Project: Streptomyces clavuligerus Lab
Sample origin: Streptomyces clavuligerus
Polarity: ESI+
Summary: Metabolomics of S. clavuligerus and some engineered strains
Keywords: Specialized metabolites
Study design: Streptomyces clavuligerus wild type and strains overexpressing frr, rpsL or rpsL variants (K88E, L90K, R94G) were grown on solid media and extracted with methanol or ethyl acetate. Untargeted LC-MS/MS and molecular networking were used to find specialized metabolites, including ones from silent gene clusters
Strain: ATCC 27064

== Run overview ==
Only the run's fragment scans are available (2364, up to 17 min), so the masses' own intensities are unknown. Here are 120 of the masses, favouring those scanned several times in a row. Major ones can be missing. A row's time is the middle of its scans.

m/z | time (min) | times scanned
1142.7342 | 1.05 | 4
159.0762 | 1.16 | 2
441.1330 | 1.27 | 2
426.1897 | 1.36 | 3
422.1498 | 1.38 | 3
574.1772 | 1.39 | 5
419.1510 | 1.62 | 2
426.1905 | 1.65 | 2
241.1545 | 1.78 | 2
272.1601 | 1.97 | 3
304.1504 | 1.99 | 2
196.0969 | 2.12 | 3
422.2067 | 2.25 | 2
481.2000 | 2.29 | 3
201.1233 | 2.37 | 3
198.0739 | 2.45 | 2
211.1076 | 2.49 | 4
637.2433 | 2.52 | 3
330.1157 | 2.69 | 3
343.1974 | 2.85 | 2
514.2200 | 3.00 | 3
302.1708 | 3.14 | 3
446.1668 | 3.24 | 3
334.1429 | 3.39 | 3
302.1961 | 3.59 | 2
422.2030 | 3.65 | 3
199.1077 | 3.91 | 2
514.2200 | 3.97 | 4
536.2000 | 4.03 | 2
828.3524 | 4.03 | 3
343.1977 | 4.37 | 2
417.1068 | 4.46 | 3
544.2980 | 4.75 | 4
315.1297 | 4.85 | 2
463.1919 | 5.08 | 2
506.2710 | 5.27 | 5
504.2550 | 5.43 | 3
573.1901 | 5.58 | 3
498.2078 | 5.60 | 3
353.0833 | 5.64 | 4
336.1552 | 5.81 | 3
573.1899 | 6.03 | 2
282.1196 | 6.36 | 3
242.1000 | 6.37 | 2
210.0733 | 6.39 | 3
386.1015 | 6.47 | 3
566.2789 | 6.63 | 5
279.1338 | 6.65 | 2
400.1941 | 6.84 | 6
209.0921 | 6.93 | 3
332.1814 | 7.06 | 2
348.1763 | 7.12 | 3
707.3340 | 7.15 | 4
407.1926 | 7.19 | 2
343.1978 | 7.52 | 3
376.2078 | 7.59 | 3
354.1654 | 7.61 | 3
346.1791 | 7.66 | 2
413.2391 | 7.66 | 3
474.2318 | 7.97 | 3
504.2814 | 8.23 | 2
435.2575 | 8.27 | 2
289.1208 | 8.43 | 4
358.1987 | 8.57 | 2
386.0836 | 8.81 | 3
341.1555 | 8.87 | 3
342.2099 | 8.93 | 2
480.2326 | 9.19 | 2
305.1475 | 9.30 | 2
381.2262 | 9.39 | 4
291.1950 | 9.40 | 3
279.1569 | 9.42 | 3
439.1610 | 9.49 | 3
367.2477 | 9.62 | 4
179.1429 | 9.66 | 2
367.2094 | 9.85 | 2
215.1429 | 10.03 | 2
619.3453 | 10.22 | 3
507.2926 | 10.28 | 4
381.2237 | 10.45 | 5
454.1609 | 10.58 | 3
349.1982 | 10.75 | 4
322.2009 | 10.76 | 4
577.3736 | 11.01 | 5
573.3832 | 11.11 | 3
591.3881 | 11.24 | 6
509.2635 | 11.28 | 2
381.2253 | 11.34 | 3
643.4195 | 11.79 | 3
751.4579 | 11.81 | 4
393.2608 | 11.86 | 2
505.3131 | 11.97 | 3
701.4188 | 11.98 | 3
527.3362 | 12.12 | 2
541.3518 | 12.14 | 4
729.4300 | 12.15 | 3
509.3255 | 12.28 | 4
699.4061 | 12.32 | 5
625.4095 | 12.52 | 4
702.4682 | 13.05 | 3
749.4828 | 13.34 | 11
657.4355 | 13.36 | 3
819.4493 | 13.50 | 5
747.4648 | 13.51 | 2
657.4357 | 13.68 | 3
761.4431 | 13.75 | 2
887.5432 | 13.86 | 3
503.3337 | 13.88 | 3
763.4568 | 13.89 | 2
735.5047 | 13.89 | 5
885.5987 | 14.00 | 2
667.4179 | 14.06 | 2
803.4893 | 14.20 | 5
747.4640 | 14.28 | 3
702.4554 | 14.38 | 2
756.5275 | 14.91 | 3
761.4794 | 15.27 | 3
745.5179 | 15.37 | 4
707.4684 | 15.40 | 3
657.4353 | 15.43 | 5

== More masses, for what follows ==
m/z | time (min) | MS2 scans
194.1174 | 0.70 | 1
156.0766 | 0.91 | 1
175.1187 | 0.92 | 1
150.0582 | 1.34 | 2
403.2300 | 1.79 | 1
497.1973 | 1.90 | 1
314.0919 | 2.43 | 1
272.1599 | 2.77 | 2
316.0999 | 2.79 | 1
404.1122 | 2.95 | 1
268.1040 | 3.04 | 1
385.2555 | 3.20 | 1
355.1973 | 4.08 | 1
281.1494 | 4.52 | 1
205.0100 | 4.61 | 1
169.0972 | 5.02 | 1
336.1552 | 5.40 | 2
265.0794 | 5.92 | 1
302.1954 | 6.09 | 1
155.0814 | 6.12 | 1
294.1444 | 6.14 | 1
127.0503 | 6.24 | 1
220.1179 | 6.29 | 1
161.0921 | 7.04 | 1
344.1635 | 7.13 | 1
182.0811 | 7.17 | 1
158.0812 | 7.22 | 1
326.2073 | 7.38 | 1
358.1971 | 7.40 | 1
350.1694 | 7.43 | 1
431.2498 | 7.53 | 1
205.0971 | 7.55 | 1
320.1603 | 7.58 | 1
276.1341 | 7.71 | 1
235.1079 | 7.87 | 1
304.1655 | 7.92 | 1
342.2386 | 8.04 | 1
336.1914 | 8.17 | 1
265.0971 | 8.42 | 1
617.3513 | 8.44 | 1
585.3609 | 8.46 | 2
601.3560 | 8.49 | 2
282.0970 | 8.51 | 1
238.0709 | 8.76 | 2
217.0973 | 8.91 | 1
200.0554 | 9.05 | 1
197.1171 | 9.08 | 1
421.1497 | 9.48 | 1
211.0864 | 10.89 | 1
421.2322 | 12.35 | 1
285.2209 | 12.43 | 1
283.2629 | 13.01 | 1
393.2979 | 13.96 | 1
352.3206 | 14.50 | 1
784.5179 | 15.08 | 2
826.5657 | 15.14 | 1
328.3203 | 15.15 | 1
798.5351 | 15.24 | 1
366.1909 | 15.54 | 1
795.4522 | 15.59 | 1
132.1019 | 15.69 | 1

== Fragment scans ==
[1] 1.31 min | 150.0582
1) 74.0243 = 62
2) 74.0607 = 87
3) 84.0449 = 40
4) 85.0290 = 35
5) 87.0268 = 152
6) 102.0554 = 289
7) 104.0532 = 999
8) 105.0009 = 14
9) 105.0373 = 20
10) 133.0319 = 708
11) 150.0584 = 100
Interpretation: Methionine, C5H11NO2S, [M+H]+, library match (level 2). SMILES NC(CCSC)C(=O)O.
Fragment ions:
m/z 74.0243 C2H4NO2+ loss of C3H8S
m/z 74.0607 C3H8NO+ loss of C2H4OS
m/z 84.0449 C4H6NO+
m/z 85.0290 C4H5O2+
m/z 87.0268 C4H7S+ loss of CH5NO2
m/z 102.0554 C4H8NO2+ loss of CH4S
m/z 104.0532 C4H10NS+ loss of CH2O2
m/z 105.0373 C4H9OS+ loss of CH3NO
m/z 133.0319 C5H9O2S+ loss of NH3
m/z 150.0584 C5H12NO2S+ (precursor)

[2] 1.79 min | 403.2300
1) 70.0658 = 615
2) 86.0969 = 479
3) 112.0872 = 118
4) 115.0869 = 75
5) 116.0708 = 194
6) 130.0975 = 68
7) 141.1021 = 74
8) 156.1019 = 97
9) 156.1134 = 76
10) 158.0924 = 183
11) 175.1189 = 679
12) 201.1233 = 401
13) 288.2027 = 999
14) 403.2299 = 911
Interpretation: [M+H]+ of C16H30N6O6; a weak lead is aspartylleucylarginine, CC(C)CC(NC(=O)C(N)CC(=O)O)C(=O)NC(CCCN=C(N)N)C(=O)O or something close to it. (p = 0.52).
Ranked candidates for C16H30N6O6 [M+H]+:
aspartylleucylarginine, CC(C)CC(NC(=O)C(N)CC(=O)O)C(=O)NC(CCCN=C(N)N)C(=O)O, p=29%
Asp-Ile-Arg, CCC(C)C(NC(=O)C(N)CC(=O)O)C(=O)NC(CCCN=C(N)N)C(=O)O, p=10%
not listed, p=61%
Fragment ions:
m/z 70.0658 C4H8N+
m/z 86.0969 C5H12N+
m/z 112.0872 C5H10N3+
m/z 115.0869 C5H11N2O+
m/z 116.0708 C5H10NO2+
m/z 130.0975 C5H12N3O+
m/z 141.1021 C7H13N2O+
m/z 156.1019 C8H14NO2+
m/z 156.1134 C7H14N3O+
m/z 158.0924 C6H12N3O2+
m/z 175.1189 C6H15N4O2+
m/z 201.1233 C9H17N2O3+
m/z 288.2027 C12H26N5O3+ loss of C4H5NO3
m/z 403.2299 C16H31N6O6+ (precursor)

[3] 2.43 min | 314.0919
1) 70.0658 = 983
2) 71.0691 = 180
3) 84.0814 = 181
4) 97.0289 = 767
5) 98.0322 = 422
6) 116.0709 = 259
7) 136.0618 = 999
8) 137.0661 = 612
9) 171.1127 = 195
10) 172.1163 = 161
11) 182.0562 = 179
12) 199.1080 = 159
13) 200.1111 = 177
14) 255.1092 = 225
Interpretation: [M+H]+ of C11H15N5O4S; a weak lead is 5'-Deoxy-5'-(methylsulfinyl)adenosine, C[S+]([O-])CC1OC(n2cnc3c(N)ncnc32)C(O)C1O or something close to it. A better scan would help confirm this. (p = 0.61).
Ranked candidates for C11H15N5O4S [M+H]+:
5'-Deoxy-5'-(methylsulfinyl)adenosine, C[S+]([O-])CC1OC(n2cnc3c(N)ncnc32)C(O)C1O, p=29%
not listed, p=71%
Fragment ions:
m/z 70.0658 C4H8N+
m/z 84.0814 C5H10N+
m/z 97.0289 C5H5O2+
m/z 116.0709 C5H10NO2+ loss of C6H6N4O2S
m/z 136.0618 C5H6N5+ loss of C6H10O4S
m/z 171.1127 C8H15N2O2+ loss of C3HN3O2S
m/z 182.0562 C7H8N3O3+ loss of C4H8N2OS
m/z 199.1080 C9H15N2O3+ loss of C2HN3OS
m/z 255.1092 C10H15N4O4+ loss of CHNS

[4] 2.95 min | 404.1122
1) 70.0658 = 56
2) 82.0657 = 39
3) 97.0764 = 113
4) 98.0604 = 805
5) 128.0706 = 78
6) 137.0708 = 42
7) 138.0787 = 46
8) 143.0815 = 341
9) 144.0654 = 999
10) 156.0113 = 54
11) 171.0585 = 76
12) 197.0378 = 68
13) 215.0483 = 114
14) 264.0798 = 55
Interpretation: [M+H]+ of C15H21N3O8S; a weak lead is COC1(NC(=O)CCCC(N)C(=O)O)C(=O)N2C(C(=O)O)=C(CO)CSC21 or something close to it. (p = 0.51).
Ranked candidates for C15H21N3O8S [M+H]+:
COC1(NC(=O)CCCC(N)C(=O)O)C(=O)N2C(C(=O)O)=C(CO)CSC21, p=32%
not listed, p=68%
Fragment ions:
m/z 70.0658 C4H8N+
m/z 97.0764 C5H9N2+
m/z 98.0604 C5H8NO+
m/z 128.0706 C6H10NO2+
m/z 137.0708 C7H9N2O+
m/z 143.0815 C6H11N2O2+
m/z 144.0654 C6H10NO3+
m/z 156.0113 C6H6NO2S+
m/z 171.0585 C7H11N2OS+
m/z 197.0378 C8H9N2O2S+
m/z 215.0483 C8H11N2O3S+ loss of C7H11NO5
m/z 264.0798 C12H14N3O2S+ loss of C3H8O6

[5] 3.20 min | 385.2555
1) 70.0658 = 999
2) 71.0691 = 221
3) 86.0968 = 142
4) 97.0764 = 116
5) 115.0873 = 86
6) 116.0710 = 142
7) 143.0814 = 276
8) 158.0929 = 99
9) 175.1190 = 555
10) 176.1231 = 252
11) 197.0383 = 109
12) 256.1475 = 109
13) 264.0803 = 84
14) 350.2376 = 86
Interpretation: Likely Ile-Pro-Arg, CCC(C)C(N)C(=O)N1CCCC1C(=O)NC(CCCN=C(N)N)C(=O)O or a close isomer (C17H32N6O4, [M+H]+). (p = 0.75).
Fragment ions:
m/z 70.0658 C4H8N+
m/z 86.0968 C5H12N+
m/z 97.0764 C5H9N2+
m/z 115.0873 C5H11N2O+
m/z 116.0710 C5H10NO2+
m/z 143.0814 C6H11N2O2+
m/z 158.0929 C6H12N3O2+
m/z 175.1190 C6H15N4O2+

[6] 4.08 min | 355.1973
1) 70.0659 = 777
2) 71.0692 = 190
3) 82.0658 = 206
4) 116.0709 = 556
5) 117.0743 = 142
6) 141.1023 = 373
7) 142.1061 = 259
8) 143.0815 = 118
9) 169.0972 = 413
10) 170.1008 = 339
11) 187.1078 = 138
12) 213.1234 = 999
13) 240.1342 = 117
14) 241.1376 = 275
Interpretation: [M+H]+ of C16H26N4O5; a weak lead is Ala-Ala-Pro-Pro, CC(N)C(=O)NC(C)C(=O)N1CCCC1C(=O)N1CCCC1C(=O)O or something close to it. (p = 0.51).
Ranked candidates for C16H26N4O5 [M+H]+:
Ala-Ala-Pro-Pro, CC(N)C(=O)NC(C)C(=O)N1CCCC1C(=O)N1CCCC1C(=O)O, p=20%
CC(N)C(=O)N1CCCC1C(=O)NC(C)C(=O)N1CCCC1C(=O)O, p=9%
not listed, p=71%
Fragment ions:
m/z 70.0659 C4H8N+
m/z 82.0658 C5H8N+
m/z 116.0709 C5H10NO2+
m/z 141.1023 C7H13N2O+
m/z 143.0815 C6H11N2O2+
m/z 169.0972 C8H13N2O2+ loss of C8H14N2O3
m/z 187.1078 C8H15N2O3+ loss of C8H12N2O2
m/z 213.1234 C10H17N2O3+ loss of C6H10N2O2
m/z 240.1342 C11H18N3O3+ loss of C5H9NO2

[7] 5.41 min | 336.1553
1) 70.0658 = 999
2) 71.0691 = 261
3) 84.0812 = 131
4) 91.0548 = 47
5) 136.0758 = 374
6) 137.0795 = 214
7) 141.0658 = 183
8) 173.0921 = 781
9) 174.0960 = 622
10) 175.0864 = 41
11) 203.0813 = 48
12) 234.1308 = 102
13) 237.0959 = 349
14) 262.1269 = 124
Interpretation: [M+H]+ of C16H21N3O5; a weak lead is Tyr-Pro-Gly, NC(Cc1ccc(O)cc1)C(=O)N1CCCC1C(=O)NCC(=O)O or something close to it. (p = 0.52).
Fragment ions:
m/z 70.0658 C4H8N+
m/z 84.0812 C5H10N+
m/z 91.0548 C7H7+
m/z 136.0758 C8H10NO+
m/z 141.0658 C6H9N2O2+ loss of C10H13NO3
m/z 173.0921 C7H13N2O3+ loss of C9H9NO2
m/z 175.0864 C10H11N2O+ loss of C6H11NO4
m/z 203.0813 C11H11N2O2+ loss of C5H11NO3

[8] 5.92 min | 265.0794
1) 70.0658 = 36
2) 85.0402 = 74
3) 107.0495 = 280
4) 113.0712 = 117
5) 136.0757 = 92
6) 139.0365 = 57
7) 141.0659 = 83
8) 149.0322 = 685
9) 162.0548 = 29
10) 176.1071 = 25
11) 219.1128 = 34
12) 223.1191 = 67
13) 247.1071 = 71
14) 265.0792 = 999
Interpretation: [M+Na]+ of C10H14N2O5, probably Thymidine, Cc1cn(C2CC(O)C(CO)O2)c(=O)[nH]c1=O. (p = 0.70). Likely class: Pyrimidine nucleosides.
Ranked candidates for C10H14N2O5 [M+Na]+:
Thymidine, Cc1cn(C2CC(O)C(CO)O2)c(=O)[nH]c1=O, p=70%
Cc1cn(C2OCC(O)C2CO)c(=O)nc1O, p=4%
not listed, p=26%
Fragment ions:
m/z 70.0658 C4H8N+ loss of C6H6NNaO5
m/z 85.0402 C3H5N2O+ loss of C7H9NaO4
m/z 107.0495 C7H7O+ loss of C3H7N2NaO4
m/z 113.0712 C5H9N2O+ loss of C5H5NaO4
m/z 136.0757 C8H10NO+ loss of C2H4NNaO4
m/z 139.0365 C5H8NaO3+ loss of C5H6N2O2
m/z 141.0659 C6H9N2O2+ loss of C4H5NaO3
m/z 149.0322 C5H6N2NaO2+ loss of C5H8O3
m/z 162.0548 C9H8NO2+
m/z 265.0792 C10H14N2NaO5+ (precursor)

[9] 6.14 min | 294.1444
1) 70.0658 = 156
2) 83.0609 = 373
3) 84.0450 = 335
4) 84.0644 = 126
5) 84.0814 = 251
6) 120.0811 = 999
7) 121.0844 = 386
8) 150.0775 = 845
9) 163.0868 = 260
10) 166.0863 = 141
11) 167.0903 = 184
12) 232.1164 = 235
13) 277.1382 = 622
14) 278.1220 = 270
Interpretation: [M+H]+ of C14H19N3O4; a weak lead is Gln-Phe, NC(=O)CCC(N)C(=O)NC(Cc1ccccc1)C(=O)O or something close to it. (p = 0.51).
Ranked candidates for C14H19N3O4 [M+H]+:
Gln-Phe, NC(=O)CCC(N)C(=O)NC(Cc1ccccc1)C(=O)O, p=40%
not listed, p=60%
Fragment ions:
m/z 70.0658 C4H8N+
m/z 83.0609 C4H7N2+
m/z 84.0450 C4H6NO+
m/z 84.0814 C5H10N+
m/z 120.0811 C8H10N+ loss of C6H10N2O4
m/z 163.0868 C9H11N2O+ loss of C5H9NO3
m/z 166.0863 C9H12NO2+ loss of C5H8N2O2

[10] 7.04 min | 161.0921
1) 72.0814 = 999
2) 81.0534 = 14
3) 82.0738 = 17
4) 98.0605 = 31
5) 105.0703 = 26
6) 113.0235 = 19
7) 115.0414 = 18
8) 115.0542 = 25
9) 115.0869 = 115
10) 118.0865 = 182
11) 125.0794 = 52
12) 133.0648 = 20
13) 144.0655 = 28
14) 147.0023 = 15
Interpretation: [M+H]+ of C6H12N2O3, probably N-carbamoyl-valine, CC(C)C(NC(N)=O)C(=O)O. (p = 0.77).
Ranked candidates for C6H12N2O3 [M+H]+:
N-carbamoyl-valine, CC(C)C(NC(N)=O)C(=O)O, p=77%
not listed, p=23%
Fragment ions:
m/z 72.0814 C4H10N+ valine immonium
m/z 115.0869 C5H11N2O+ loss of CH2O2
m/z 118.0865 C5H12NO2+ loss of HNCO

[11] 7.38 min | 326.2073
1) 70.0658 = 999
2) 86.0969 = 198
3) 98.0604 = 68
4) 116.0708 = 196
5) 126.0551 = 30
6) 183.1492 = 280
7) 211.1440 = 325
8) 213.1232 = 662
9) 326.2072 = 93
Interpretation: [M+H]+ of C16H27N3O4; a weak lead is Ile-Pro-Pro, CCC(C)C(N)C(=O)N1CCCC1C(=O)N1CCCC1C(=O)O or something close to it. (p = 0.52).
Ranked candidates for C16H27N3O4 [M+H]+:
Ile-Pro-Pro, CCC(C)C(N)C(=O)N1CCCC1C(=O)N1CCCC1C(=O)O, p=46%
Leu-Pro-Pro, CC(C)CC(N)C(=O)N1CCCC1C(=O)N1CCCC1C(=O)O, p=13%
not listed, p=41%
Fragment ions:
m/z 70.0658 C4H8N+
m/z 86.0969 C5H12N+
m/z 98.0604 C5H8NO+
m/z 116.0708 C5H10NO2+
m/z 183.1492 C10H19N2O+ loss of C6H9NO3
m/z 211.1440 C11H19N2O2+ loss of C5H9NO2
m/z 213.1232 C10H17N2O3+ loss of C6H11NO
m/z 326.2072 C16H28N3O4+ (precursor)

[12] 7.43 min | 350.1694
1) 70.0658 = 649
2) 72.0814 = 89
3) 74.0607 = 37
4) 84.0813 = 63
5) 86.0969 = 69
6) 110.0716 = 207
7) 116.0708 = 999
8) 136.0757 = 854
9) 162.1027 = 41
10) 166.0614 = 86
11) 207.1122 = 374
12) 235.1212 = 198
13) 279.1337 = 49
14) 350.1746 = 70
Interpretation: [M+H]+ of C17H23N3O5; a weak lead is Ala-Tyr-Pro, CC(N)C(=O)NC(Cc1ccc(O)cc1)C(=O)N1CCCC1C(=O)O or something close to it. (p = 0.69).
Fragment ions:
m/z 70.0658 C4H8N+
m/z 72.0814 C4H10N+
m/z 84.0813 C5H10N+
m/z 86.0969 C5H12N+
m/z 110.0716 C5H8N3+
m/z 116.0708 C5H10NO2+
m/z 136.0757 C8H10NO+
m/z 162.1027 C9H12N3+ loss of C8H12O5
m/z 166.0614 C7H8N3O2+ loss of C10H16O3
m/z 207.1122 C11H15N2O2+ loss of C6H9NO3
m/z 235.1212 C13H17NO3+•
m/z 279.1337 C14H19N2O4+ loss of C3H5NO
m/z 350.1746 C17H24N3O5+ (precursor)

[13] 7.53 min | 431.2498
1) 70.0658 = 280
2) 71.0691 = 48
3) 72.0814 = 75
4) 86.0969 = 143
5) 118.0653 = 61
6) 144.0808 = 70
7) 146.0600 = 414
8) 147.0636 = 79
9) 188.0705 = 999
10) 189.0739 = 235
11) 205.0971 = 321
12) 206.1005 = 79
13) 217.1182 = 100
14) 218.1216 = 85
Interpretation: [M+H]+ of C19H34N4O7; a weak lead is CCC(C)C(N)C(=O)NC(C)C(=O)NC(C(=O)NC(CCC(=O)O)C(=O)O)C(C)C or something close to it. A better scan would help confirm this. (p = 0.51).
Fragment ions:
m/z 70.0658 C4H8N+
m/z 72.0814 C4H10N+
m/z 86.0969 C5H12N+
m/z 118.0653 C8H8N+
m/z 144.0808 C10H10N+
m/z 146.0600 C9H8NO+
m/z 188.0705 C11H10NO2+
m/z 205.0971 C11H13N2O2+
m/z 217.1182 C9H17N2O4+

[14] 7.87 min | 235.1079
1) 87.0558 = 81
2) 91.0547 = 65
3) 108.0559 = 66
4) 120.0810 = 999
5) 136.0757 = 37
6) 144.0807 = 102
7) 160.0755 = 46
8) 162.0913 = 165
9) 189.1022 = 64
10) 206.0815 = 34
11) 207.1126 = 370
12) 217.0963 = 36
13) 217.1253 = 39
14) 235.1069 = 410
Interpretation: [M+H]+ of C12H14N2O3; a weak lead is CYCLO(-PHE-SER), O=C1NC(Cc2ccccc2)C(=O)NC1CO or something close to it. (p = 0.60).
Fragment ions:
m/z 87.0558 C3H7N2O+ loss of C9H8O2
m/z 91.0547 C7H7+ loss of C5H8N2O3
m/z 120.0810 C8H10N+ loss of C4H5NO3
m/z 144.0807 C10H10N+ loss of C2H5NO3
m/z 160.0755 C10H10NO+ loss of C2H5NO2
m/z 162.0913 C10H12NO+ loss of C2H3NO2
m/z 189.1022 C11H13N2O+ loss of CH2O2
m/z 207.1126 C11H15N2O2+ loss of CO
m/z 235.1069 C12H15N2O3+ (precursor)

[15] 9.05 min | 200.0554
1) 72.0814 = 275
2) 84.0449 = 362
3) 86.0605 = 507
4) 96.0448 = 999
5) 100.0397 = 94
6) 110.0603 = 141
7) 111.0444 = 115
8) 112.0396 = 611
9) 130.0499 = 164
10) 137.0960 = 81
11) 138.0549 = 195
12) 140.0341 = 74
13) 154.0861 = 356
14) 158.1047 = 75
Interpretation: [M+H]+ of C8H9NO5; a weak lead is Clavulanic acid, O=C(O)C1C(=CCO)OC2CC(=O)N21 or something close to it. (p = 0.65).
Ranked candidates for C8H9NO5 [M+H]+:
Clavulanic acid, O=C(O)C1C(=CCO)OC2CC(=O)N21, p=45%
2-(prop-2-ynoylamino)pentanedioic acid, C#CC(=O)NC(CCC(=O)O)C(=O)O, p=25%
not listed, p=30%
Fragment ions:
m/z 84.0449 C4H6NO+ loss of C4H4O4
m/z 86.0605 C4H8NO+ loss of C4H2O4
m/z 96.0448 C5H6NO+ loss of C3H4O4
m/z 100.0397 C4H6NO2+ loss of C4H4O3
m/z 110.0603 C6H8NO+ loss of C2H2O4
m/z 111.0444 C6H7O2+ loss of C2H3NO3
m/z 112.0396 C5H6NO2+ loss of C3H4O3
m/z 130.0499 C5H8NO3+ loss of C3H2O2
m/z 138.0549 C7H8NO2+ loss of CH2O3
m/z 140.0341 C6H6NO3+ loss of C2H4O2

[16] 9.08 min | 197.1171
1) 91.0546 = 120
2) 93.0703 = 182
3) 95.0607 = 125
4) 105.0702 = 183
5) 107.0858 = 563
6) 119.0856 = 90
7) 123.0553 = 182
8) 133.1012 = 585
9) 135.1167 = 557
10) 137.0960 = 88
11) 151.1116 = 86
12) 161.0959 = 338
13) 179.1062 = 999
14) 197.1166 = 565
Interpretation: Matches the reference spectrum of Loliolide. Formula C11H16O3, ion [M+H]+, structure CC1(C)CC(O)CC2(C)OC(=O)C=C12.
Fragment ions:
m/z 91.0546 C7H7+ loss of C4H10O3
m/z 93.0703 C7H9+ loss of C4H8O3
m/z 105.0702 C8H9+ loss of C3H8O3
m/z 107.0858 C8H11+ loss of C3H6O3
m/z 119.0856 C9H11+ loss of C2H6O3
m/z 133.1012 C10H13+ loss of CH2O2 + H2O
m/z 135.1167 C10H15+ loss of CH2O3
m/z 137.0960 C9H13O+ loss of C2H4O2
m/z 151.1116 C10H15O+ loss of CH2O2
m/z 161.0959 C11H13O+ loss of 2 H2O
m/z 179.1062 C11H15O2+ loss of H2O
m/z 197.1166 C11H17O3+ (precursor)

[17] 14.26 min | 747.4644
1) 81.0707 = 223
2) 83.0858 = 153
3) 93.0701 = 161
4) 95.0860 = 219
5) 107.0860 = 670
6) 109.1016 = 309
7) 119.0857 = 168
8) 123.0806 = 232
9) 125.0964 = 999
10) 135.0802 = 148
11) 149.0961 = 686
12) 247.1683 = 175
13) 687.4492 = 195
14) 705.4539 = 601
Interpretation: [M+Na]+ of C40H68O11; a weak lead is Nigericin, COC1CC(CC2CCC(C)C(C(C)C(=O)O)O2)OC2(OC(C)(C3CCC(C)(C4OC(C5OC(O)(CO)C(C)CC5C)CC4C)O3)CC2C)C1C or something close to it. This ion alone may not settle the call. (p = 0.60).
Fragment ions:
m/z 81.0707 C6H9+
m/z 83.0858 C6H11+
m/z 93.0701 C7H9+
m/z 95.0860 C7H11+
m/z 107.0860 C8H11+
m/z 109.1016 C8H13+
m/z 119.0857 C9H11+
m/z 123.0806 C8H11O+
m/z 125.0964 C8H13O+
m/z 135.0802 C9H11O+
m/z 149.0961 C10H13O+
m/z 687.4492 C40H63O9+
m/z 705.4539 C38H66NaO10+ loss of C2H2O

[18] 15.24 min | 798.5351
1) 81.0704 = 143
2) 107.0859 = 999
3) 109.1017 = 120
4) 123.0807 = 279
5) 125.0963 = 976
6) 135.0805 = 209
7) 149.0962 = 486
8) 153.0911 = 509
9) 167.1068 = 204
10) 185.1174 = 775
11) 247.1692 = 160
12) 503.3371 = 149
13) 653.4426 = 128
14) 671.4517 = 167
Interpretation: [M+NH4]+ of C43H72O12; a weak lead is COC(=O)C(C)C1OC(CC2CC(OC)C(C)C3(O2)OC(C)(C2CCC(C)(C4OC(C5OC(O)(COC(C)=O)C(C)CC5C)CC4C)O2)CC3C)CCC1C or something close to it. (p = 0.52).
Ranked candidates for C43H72O12 [M+NH4]+:
COC(=O)C(C)C1OC(CC2CC(OC)C(C)C3(O2)OC(C)(C2CCC(C)(C4OC(C5OC(O)(COC(C)=O)C(C)CC5C)CC4C)O2)CC3C)CCC1C, p=27%
COC1CC(CC2CCC(C)C(C(C)C(=O)O)O2)OC2(OC(C)(C3CCC(C)(C4OC(C5OC(COC(C)=O)(OC)C(C)CC5C)CC4C)O3)CC2C)C1C (in silico), p=3%
not listed, p=70%
Fragment ions:
m/z 81.0704 C6H9+
m/z 107.0859 C8H11+
m/z 109.1017 C8H13+
m/z 123.0807 C8H11O+
m/z 125.0963 C8H13O+
m/z 135.0805 C9H11O+
m/z 149.0962 C10H13O+
m/z 153.0911 C9H13O2+
m/z 167.1068 C10H15O2+
m/z 185.1174 C10H17O3+
m/z 247.1692 C16H23O2+
m/z 503.3371 C30H47O6+
m/z 653.4426 C40H61O7+
m/z 671.4517 C40H63O8+

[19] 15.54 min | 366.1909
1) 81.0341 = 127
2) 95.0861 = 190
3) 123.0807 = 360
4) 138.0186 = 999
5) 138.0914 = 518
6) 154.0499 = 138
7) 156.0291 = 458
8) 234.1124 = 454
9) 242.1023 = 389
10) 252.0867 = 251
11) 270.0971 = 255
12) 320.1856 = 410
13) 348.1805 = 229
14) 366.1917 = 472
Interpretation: [M+H]+ of C19H27NO6; a weak lead is Harzianic acid, CCCC=CC=CC(O)=C1C(=O)C(CC(O)(C(=O)O)C(C)C)N(C)C1=O or something close to it. (p = 0.51).
Ranked candidates for C19H27NO6 [M+H]+:
Harzianic acid, CCCC=CC=CC(O)=C1C(=O)C(CC(O)(C(=O)O)C(C)C)N(C)C1=O, p=40%
not listed, p=60%
Fragment ions:
m/z 81.0341 C5H5O+
m/z 95.0861 C7H11+
m/z 123.0807 C8H11O+
m/z 138.0186 C6H4NO3+
m/z 138.0914 C8H12NO+
m/z 154.0499 C7H8NO3+
m/z 156.0291 C6H6NO4+
m/z 234.1124 C13H16NO3+ loss of C6H12O3
m/z 242.1023 C11H16NO5+ loss of C8H12O
m/z 252.0867 C12H14NO5+ loss of C7H14O
m/z 270.0971 C12H16NO6+ loss of C7H12
m/z 320.1856 C18H26NO4+ loss of CH2O2
m/z 348.1805 C19H26NO5+ loss of H2O
m/z 366.1917 C19H28NO6+ (precursor)

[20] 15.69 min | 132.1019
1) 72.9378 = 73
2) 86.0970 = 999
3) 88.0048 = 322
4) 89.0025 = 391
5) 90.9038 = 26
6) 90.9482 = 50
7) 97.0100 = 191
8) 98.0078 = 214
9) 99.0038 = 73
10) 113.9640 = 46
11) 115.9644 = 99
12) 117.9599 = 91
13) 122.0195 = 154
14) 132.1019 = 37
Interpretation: [M+H]+ of C6H13NO2; a weak lead is Leucine, CC(C)CC(N)C(=O)O or something close to it. Some main peaks are unassigned, so the spectrum may be mixed.

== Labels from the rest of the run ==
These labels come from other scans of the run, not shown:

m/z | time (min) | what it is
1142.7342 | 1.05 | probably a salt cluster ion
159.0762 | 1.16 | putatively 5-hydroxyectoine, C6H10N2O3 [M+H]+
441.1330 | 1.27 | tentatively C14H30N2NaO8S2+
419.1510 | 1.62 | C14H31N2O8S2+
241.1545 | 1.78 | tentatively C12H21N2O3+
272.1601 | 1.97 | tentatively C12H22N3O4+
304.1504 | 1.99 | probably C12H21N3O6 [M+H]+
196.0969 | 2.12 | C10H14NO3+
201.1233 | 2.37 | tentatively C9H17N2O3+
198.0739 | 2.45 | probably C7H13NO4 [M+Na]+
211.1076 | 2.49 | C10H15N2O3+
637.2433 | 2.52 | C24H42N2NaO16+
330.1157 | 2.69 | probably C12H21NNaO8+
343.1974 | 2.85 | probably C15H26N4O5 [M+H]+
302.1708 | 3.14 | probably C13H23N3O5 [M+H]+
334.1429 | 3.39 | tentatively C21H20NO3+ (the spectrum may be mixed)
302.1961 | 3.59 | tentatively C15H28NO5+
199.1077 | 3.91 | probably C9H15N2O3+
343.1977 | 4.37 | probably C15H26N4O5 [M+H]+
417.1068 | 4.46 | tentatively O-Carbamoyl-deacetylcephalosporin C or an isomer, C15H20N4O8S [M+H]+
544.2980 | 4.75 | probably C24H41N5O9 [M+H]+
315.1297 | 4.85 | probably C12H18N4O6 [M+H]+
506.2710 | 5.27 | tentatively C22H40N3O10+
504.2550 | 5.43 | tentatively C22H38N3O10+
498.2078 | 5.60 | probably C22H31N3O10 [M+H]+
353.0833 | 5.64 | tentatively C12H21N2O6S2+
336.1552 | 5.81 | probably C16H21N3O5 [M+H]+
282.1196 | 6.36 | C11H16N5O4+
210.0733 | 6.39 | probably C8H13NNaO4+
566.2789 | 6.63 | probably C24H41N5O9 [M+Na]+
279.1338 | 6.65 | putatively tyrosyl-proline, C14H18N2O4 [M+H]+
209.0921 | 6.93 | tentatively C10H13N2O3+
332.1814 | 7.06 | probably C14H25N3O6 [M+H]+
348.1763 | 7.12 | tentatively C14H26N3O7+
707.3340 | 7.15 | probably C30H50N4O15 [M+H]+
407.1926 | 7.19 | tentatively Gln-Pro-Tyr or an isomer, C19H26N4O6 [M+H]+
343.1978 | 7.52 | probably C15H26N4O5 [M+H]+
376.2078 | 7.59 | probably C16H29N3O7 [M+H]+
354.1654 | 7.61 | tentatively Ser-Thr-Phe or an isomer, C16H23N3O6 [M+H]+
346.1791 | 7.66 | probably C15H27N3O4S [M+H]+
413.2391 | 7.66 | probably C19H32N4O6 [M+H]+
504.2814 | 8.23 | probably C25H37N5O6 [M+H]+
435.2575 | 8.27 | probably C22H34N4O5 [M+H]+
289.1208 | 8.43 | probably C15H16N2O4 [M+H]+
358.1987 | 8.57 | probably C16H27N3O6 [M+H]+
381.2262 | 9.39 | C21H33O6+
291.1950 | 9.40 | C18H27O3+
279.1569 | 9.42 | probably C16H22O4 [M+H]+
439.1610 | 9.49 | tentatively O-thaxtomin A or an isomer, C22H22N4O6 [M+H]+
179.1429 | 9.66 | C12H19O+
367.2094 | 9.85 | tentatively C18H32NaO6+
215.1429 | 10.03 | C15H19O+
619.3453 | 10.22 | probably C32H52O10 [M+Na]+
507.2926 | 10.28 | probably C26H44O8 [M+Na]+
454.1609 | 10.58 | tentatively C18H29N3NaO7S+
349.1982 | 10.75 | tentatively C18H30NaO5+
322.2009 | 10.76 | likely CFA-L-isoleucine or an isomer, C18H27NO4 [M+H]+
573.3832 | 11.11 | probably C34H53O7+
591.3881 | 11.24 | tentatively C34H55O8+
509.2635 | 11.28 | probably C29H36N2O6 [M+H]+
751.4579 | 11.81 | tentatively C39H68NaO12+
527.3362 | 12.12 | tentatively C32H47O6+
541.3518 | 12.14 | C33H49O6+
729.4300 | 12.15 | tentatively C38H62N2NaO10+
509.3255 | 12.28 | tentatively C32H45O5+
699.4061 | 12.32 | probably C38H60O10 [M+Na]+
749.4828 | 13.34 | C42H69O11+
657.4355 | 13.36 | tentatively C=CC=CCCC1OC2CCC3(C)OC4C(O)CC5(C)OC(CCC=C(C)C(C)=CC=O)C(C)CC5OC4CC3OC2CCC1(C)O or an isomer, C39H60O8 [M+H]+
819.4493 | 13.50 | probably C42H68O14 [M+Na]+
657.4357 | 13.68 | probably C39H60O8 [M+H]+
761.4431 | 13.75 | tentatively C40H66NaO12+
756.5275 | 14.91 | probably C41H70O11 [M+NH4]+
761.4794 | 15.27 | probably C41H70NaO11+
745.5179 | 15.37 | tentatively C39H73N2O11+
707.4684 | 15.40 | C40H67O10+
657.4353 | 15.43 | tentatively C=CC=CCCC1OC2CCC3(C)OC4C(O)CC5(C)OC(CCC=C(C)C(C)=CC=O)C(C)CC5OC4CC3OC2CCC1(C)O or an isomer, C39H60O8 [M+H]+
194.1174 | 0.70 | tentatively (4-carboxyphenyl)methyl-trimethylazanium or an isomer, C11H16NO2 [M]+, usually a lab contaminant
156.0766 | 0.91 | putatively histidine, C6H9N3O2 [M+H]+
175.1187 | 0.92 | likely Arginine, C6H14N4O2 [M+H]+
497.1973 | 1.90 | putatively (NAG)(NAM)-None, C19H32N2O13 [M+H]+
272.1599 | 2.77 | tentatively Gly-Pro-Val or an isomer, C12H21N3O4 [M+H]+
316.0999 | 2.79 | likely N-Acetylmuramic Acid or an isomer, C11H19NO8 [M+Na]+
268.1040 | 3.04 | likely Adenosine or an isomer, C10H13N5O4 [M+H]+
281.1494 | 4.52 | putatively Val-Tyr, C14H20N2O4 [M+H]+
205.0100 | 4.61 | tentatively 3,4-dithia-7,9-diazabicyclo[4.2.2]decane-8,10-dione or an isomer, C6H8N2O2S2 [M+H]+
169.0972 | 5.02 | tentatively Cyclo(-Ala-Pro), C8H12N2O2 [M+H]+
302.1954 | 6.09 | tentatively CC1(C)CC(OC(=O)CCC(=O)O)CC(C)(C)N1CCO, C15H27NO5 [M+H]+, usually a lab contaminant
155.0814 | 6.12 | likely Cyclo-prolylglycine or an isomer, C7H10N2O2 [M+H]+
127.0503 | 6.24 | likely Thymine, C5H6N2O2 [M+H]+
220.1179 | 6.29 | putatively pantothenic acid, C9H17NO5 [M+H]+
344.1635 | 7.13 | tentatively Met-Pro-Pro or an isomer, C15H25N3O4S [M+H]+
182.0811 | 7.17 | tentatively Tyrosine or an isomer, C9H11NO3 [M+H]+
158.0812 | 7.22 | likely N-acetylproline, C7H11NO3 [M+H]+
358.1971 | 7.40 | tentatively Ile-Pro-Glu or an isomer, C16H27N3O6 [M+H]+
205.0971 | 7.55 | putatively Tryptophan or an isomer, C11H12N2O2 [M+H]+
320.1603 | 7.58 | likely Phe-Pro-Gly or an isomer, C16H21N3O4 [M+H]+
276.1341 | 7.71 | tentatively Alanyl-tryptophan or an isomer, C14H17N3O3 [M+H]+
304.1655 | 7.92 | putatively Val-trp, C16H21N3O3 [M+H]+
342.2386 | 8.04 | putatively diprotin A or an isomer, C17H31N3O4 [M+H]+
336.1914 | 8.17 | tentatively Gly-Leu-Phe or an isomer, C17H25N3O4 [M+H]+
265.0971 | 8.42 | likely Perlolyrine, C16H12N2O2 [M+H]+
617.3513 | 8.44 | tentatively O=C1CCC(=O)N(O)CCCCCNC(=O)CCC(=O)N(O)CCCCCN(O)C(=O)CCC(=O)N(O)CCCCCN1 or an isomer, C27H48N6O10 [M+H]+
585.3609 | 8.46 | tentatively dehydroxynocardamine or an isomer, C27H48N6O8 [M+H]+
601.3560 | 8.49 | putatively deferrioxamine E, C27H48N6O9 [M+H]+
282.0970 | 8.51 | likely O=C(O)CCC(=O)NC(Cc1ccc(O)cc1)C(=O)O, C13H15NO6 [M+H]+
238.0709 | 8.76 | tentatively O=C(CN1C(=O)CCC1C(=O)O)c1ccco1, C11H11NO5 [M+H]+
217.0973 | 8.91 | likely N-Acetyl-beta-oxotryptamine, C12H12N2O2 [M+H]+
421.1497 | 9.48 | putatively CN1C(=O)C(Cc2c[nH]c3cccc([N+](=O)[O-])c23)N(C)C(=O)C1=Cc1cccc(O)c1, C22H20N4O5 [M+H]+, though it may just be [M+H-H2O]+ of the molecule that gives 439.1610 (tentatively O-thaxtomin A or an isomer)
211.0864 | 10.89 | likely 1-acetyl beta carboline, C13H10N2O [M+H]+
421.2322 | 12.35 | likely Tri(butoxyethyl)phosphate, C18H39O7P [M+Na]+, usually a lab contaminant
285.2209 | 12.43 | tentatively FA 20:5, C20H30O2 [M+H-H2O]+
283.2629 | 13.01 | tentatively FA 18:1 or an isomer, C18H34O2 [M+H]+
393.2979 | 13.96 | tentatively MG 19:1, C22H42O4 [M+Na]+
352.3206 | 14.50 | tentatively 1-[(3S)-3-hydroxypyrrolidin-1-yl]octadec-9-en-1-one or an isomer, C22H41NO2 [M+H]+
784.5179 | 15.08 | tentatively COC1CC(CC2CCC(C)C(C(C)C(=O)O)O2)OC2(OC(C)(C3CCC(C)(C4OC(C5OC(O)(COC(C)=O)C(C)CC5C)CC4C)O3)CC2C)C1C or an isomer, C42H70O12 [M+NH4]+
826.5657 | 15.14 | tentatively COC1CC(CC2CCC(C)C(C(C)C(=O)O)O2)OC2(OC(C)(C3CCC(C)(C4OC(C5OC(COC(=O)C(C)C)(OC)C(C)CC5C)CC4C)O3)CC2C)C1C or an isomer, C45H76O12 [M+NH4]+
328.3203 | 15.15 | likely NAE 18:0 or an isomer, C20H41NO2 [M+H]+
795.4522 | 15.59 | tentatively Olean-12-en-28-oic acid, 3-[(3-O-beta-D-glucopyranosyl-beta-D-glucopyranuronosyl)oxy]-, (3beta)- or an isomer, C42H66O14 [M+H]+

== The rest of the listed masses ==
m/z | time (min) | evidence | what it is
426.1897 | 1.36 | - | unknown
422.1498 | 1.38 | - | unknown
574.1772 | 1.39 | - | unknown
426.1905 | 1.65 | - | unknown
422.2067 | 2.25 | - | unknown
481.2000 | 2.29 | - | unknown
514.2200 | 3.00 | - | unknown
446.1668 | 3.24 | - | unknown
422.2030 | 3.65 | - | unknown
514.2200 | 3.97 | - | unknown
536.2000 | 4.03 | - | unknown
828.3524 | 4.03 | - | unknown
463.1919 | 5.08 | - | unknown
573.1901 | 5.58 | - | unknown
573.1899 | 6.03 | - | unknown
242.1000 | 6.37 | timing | probably [M+Na]+ of the molecule that gives 220.1179 (putatively pantothenic acid)
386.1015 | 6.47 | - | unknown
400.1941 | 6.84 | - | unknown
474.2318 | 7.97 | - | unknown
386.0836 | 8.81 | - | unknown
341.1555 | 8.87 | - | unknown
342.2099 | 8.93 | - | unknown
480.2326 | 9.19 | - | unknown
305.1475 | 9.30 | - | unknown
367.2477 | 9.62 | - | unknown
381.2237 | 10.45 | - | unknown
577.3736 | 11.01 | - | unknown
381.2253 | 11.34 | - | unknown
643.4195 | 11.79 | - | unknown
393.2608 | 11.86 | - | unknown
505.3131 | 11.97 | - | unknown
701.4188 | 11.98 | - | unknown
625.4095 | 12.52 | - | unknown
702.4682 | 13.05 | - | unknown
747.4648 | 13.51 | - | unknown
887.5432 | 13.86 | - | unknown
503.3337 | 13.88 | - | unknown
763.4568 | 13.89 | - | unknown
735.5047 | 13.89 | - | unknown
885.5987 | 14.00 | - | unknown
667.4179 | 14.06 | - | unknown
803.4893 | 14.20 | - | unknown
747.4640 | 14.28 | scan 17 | tentatively Nigericin or an isomer, C40H68O11 [M+Na]+
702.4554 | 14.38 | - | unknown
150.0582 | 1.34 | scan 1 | putatively Methionine, C5H11NO2S [M+H]+
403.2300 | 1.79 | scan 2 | tentatively aspartylleucylarginine or an isomer, C16H30N6O6 [M+H]+
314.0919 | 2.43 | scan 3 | tentatively 5'-Deoxy-5'-(methylsulfinyl)adenosine or an isomer, C11H15N5O4S [M+H]+
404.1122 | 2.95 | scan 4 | tentatively COC1(NC(=O)CCCC(N)C(=O)O)C(=O)N2C(C(=O)O)=C(CO)CSC21 or an isomer, C15H21N3O8S [M+H]+
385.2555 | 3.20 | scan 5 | likely Ile-Pro-Arg or an isomer, C17H32N6O4 [M+H]+
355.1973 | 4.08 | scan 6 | tentatively Ala-Ala-Pro-Pro or an isomer, C16H26N4O5 [M+H]+
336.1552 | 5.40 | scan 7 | tentatively Tyr-Pro-Gly or an isomer, C16H21N3O5 [M+H]+
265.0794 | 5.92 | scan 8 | likely Thymidine, C10H14N2O5 [M+Na]+
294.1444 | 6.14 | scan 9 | tentatively Gln-Phe or an isomer, C14H19N3O4 [M+H]+
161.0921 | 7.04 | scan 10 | likely N-carbamoyl-valine, C6H12N2O3 [M+H]+
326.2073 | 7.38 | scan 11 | tentatively Ile-Pro-Pro or an isomer, C16H27N3O4 [M+H]+
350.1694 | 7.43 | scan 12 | tentatively Ala-Tyr-Pro or an isomer, C17H23N3O5 [M+H]+
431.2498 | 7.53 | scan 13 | tentatively CCC(C)C(N)C(=O)NC(C)C(=O)NC(C(=O)NC(CCC(=O)O)C(=O)O)C(C)C or an isomer, C19H34N4O7 [M+H]+
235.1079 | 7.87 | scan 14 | tentatively CYCLO(-PHE-SER) or an isomer, C12H14N2O3 [M+H]+
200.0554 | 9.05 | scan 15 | tentatively Clavulanic acid or an isomer, C8H9NO5 [M+H]+
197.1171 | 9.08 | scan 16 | putatively Loliolide, C11H16O3 [M+H]+
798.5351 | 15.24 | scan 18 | tentatively COC(=O)C(C)C1OC(CC2CC(OC)C(C)C3(O2)OC(C)(C2CCC(C)(C4OC(C5OC(O)(COC(C)=O)C(C)CC5C)CC4C)O2)CC3C)CCC1C or an isomer, C43H72O12 [M+NH4]+
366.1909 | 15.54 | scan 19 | tentatively Harzianic acid or an isomer, C19H27NO6 [M+H]+
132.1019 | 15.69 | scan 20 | tentatively Leucine or an isomer, C6H13NO2 [M+H]+ (the spectrum may be mixed)

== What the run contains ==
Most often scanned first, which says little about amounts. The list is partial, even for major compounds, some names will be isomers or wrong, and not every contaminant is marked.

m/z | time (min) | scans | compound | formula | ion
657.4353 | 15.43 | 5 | tentatively C=CC=CCCC1OC2CCC3(C)OC4C(O)CC5(C)OC(CCC=C(C)C(C)=CC=O)C(C)CC5OC4CC3OC2CCC1(C)O or an isomer | C39H60O8 | [M+H]+
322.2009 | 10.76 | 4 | likely CFA-L-isoleucine or an isomer | C18H27NO4 | [M+H]+
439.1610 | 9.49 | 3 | tentatively O-thaxtomin A or an isomer | C22H22N4O6 | [M+H]+
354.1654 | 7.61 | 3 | tentatively Ser-Thr-Phe or an isomer | C16H23N3O6 | [M+H]+
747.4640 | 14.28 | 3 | tentatively Nigericin or an isomer | C40H68O11 | [M+Na]+
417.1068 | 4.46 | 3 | tentatively O-Carbamoyl-deacetylcephalosporin C or an isomer | C15H20N4O8S | [M+H]+
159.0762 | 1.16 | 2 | putatively 5-hydroxyectoine | C6H10N2O3 | [M+H]+
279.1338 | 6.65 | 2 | putatively tyrosyl-proline | C14H18N2O4 | [M+H]+
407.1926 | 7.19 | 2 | tentatively Gln-Pro-Tyr or an isomer | C19H26N4O6 | [M+H]+
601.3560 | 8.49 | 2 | putatively deferrioxamine E | C27H48N6O9 | [M+H]+
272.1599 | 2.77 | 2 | tentatively Gly-Pro-Val or an isomer | C12H21N3O4 | [M+H]+
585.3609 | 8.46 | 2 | tentatively dehydroxynocardamine or an isomer | C27H48N6O8 | [M+H]+
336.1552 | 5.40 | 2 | tentatively Tyr-Pro-Gly or an isomer | C16H21N3O5 | [M+H]+
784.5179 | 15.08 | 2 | tentatively COC1CC(CC2CCC(C)C(C(C)C(=O)O)O2)OC2(OC(C)(C3CCC(C)(C4OC(C5OC(O)(COC(C)=O)C(C)CC5C)CC4C)O3)CC2C)C1C or an isomer | C42H70O12 | [M+NH4]+
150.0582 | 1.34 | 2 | putatively Methionine | C5H11NO2S | [M+H]+
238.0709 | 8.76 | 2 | tentatively O=C(CN1C(=O)CCC1C(=O)O)c1ccco1 | C11H11NO5 | [M+H]+
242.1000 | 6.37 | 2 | putatively pantothenic acid | C9H17NO5 | probably [M+Na]+
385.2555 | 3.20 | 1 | likely Ile-Pro-Arg or an isomer | C17H32N6O4 | [M+H]+
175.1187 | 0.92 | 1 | likely Arginine | C6H14N4O2 | [M+H]+
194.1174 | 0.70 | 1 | tentatively (4-carboxyphenyl)methyl-trimethylazanium or an isomer, usually a lab contaminant | C11H16NO2 | [M]+
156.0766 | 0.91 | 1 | putatively histidine | C6H9N3O2 | [M+H]+
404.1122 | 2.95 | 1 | tentatively COC1(NC(=O)CCCC(N)C(=O)O)C(=O)N2C(C(=O)O)=C(CO)CSC21 or an isomer | C15H21N3O8S | [M+H]+
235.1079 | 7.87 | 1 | tentatively CYCLO(-PHE-SER) or an isomer | C12H14N2O3 | [M+H]+
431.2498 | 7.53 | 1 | tentatively CCC(C)C(N)C(=O)NC(C)C(=O)NC(C(=O)NC(CCC(=O)O)C(=O)O)C(C)C or an isomer | C19H34N4O7 | [M+H]+
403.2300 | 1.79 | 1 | tentatively aspartylleucylarginine or an isomer | C16H30N6O6 | [M+H]+
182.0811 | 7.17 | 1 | tentatively Tyrosine or an isomer | C9H11NO3 | [M+H]+
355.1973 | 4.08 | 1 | tentatively Ala-Ala-Pro-Pro or an isomer | C16H26N4O5 | [M+H]+
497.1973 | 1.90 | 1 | putatively (NAG)(NAM)-None | C19H32N2O13 | [M+H]+
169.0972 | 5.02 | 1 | tentatively Cyclo(-Ala-Pro) | C8H12N2O2 | [M+H]+
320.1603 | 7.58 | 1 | likely Phe-Pro-Gly or an isomer | C16H21N3O4 | [M+H]+
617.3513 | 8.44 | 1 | tentatively O=C1CCC(=O)N(O)CCCCCNC(=O)CCC(=O)N(O)CCCCCN(O)C(=O)CCC(=O)N(O)CCCCCN1 or an isomer | C27H48N6O10 | [M+H]+
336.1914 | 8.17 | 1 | tentatively Gly-Leu-Phe or an isomer | C17H25N3O4 | [M+H]+
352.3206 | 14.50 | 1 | tentatively 1-[(3S)-3-hydroxypyrrolidin-1-yl]octadec-9-en-1-one or an isomer | C22H41NO2 | [M+H]+
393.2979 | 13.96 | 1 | tentatively MG 19:1 | C22H42O4 | [M+Na]+
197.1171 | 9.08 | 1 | putatively Loliolide | C11H16O3 | [M+H]+
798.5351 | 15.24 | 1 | tentatively COC(=O)C(C)C1OC(CC2CC(OC)C(C)C3(O2)OC(C)(C2CCC(C)(C4OC(C5OC(O)(COC(C)=O)C(C)CC5C)CC4C)O2)CC3C)CCC1C or an isomer | C43H72O12 | [M+NH4]+
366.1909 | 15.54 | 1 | tentatively Harzianic acid or an isomer | C19H27NO6 | [M+H]+
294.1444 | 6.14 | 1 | tentatively Gln-Phe or an isomer | C14H19N3O4 | [M+H]+
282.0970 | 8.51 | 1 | likely O=C(O)CCC(=O)NC(Cc1ccc(O)cc1)C(=O)O | C13H15NO6 | [M+H]+
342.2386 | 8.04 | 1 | putatively diprotin A or an isomer | C17H31N3O4 | [M+H]+
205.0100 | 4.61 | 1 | tentatively 3,4-dithia-7,9-diazabicyclo[4.2.2]decane-8,10-dione or an isomer | C6H8N2O2S2 | [M+H]+
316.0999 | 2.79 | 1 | likely N-Acetylmuramic Acid or an isomer | C11H19NO8 | [M+Na]+
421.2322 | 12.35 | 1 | likely Tri(butoxyethyl)phosphate, usually a lab contaminant | C18H39O7P | [M+Na]+
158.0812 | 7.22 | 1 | likely N-acetylproline | C7H11NO3 | [M+H]+
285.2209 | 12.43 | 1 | tentatively FA 20:5 | C20H30O2 | [M+H-H2O]+
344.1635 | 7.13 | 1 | tentatively Met-Pro-Pro or an isomer | C15H25N3O4S | [M+H]+
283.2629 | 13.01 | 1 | tentatively FA 18:1 or an isomer | C18H34O2 | [M+H]+
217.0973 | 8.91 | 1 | likely N-Acetyl-beta-oxotryptamine | C12H12N2O2 | [M+H]+
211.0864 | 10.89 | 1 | likely 1-acetyl beta carboline | C13H10N2O | [M+H]+
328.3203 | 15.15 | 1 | likely NAE 18:0 or an isomer | C20H41NO2 | [M+H]+
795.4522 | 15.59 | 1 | tentatively Olean-12-en-28-oic acid, 3-[(3-O-beta-D-glucopyranosyl-beta-D-glucopyranuronosyl)oxy]-, (3beta)- or an isomer | C42H66O14 | [M+H]+
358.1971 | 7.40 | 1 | tentatively Ile-Pro-Glu or an isomer | C16H27N3O6 | [M+H]+
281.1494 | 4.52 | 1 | putatively Val-Tyr | C14H20N2O4 | [M+H]+
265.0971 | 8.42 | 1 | likely Perlolyrine | C16H12N2O2 | [M+H]+
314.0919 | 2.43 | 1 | tentatively 5'-Deoxy-5'-(methylsulfinyl)adenosine or an isomer | C11H15N5O4S | [M+H]+
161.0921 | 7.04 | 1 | likely N-carbamoyl-valine | C6H12N2O3 | [M+H]+
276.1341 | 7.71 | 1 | tentatively Alanyl-tryptophan or an isomer | C14H17N3O3 | [M+H]+
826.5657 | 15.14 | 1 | tentatively COC1CC(CC2CCC(C)C(C(C)C(=O)O)O2)OC2(OC(C)(C3CCC(C)(C4OC(C5OC(COC(=O)C(C)C)(OC)C(C)CC5C)CC4C)O3)CC2C)C1C or an isomer | C45H76O12 | [M+NH4]+
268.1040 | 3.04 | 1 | likely Adenosine or an isomer | C10H13N5O4 | [M+H]+
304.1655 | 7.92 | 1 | putatively Val-trp | C16H21N3O3 | [M+H]+
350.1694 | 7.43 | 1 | tentatively Ala-Tyr-Pro or an isomer | C17H23N3O5 | [M+H]+
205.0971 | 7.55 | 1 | putatively Tryptophan or an isomer | C11H12N2O2 | [M+H]+
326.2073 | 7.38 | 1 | tentatively Ile-Pro-Pro or an isomer | C16H27N3O4 | [M+H]+
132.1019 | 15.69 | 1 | tentatively Leucine or an isomer (the spectrum may be mixed) | C6H13NO2 | [M+H]+
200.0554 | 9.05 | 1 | tentatively Clavulanic acid or an isomer | C8H9NO5 | [M+H]+
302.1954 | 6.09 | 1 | tentatively CC1(C)CC(OC(=O)CCC(=O)O)CC(C)(C)N1CCO, usually a lab contaminant | C15H27NO5 | [M+H]+
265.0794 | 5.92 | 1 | likely Thymidine | C10H14N2O5 | [M+Na]+
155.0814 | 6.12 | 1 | likely Cyclo-prolylglycine or an isomer | C7H10N2O2 | [M+H]+
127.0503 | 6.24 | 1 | likely Thymine | C5H6N2O2 | [M+H]+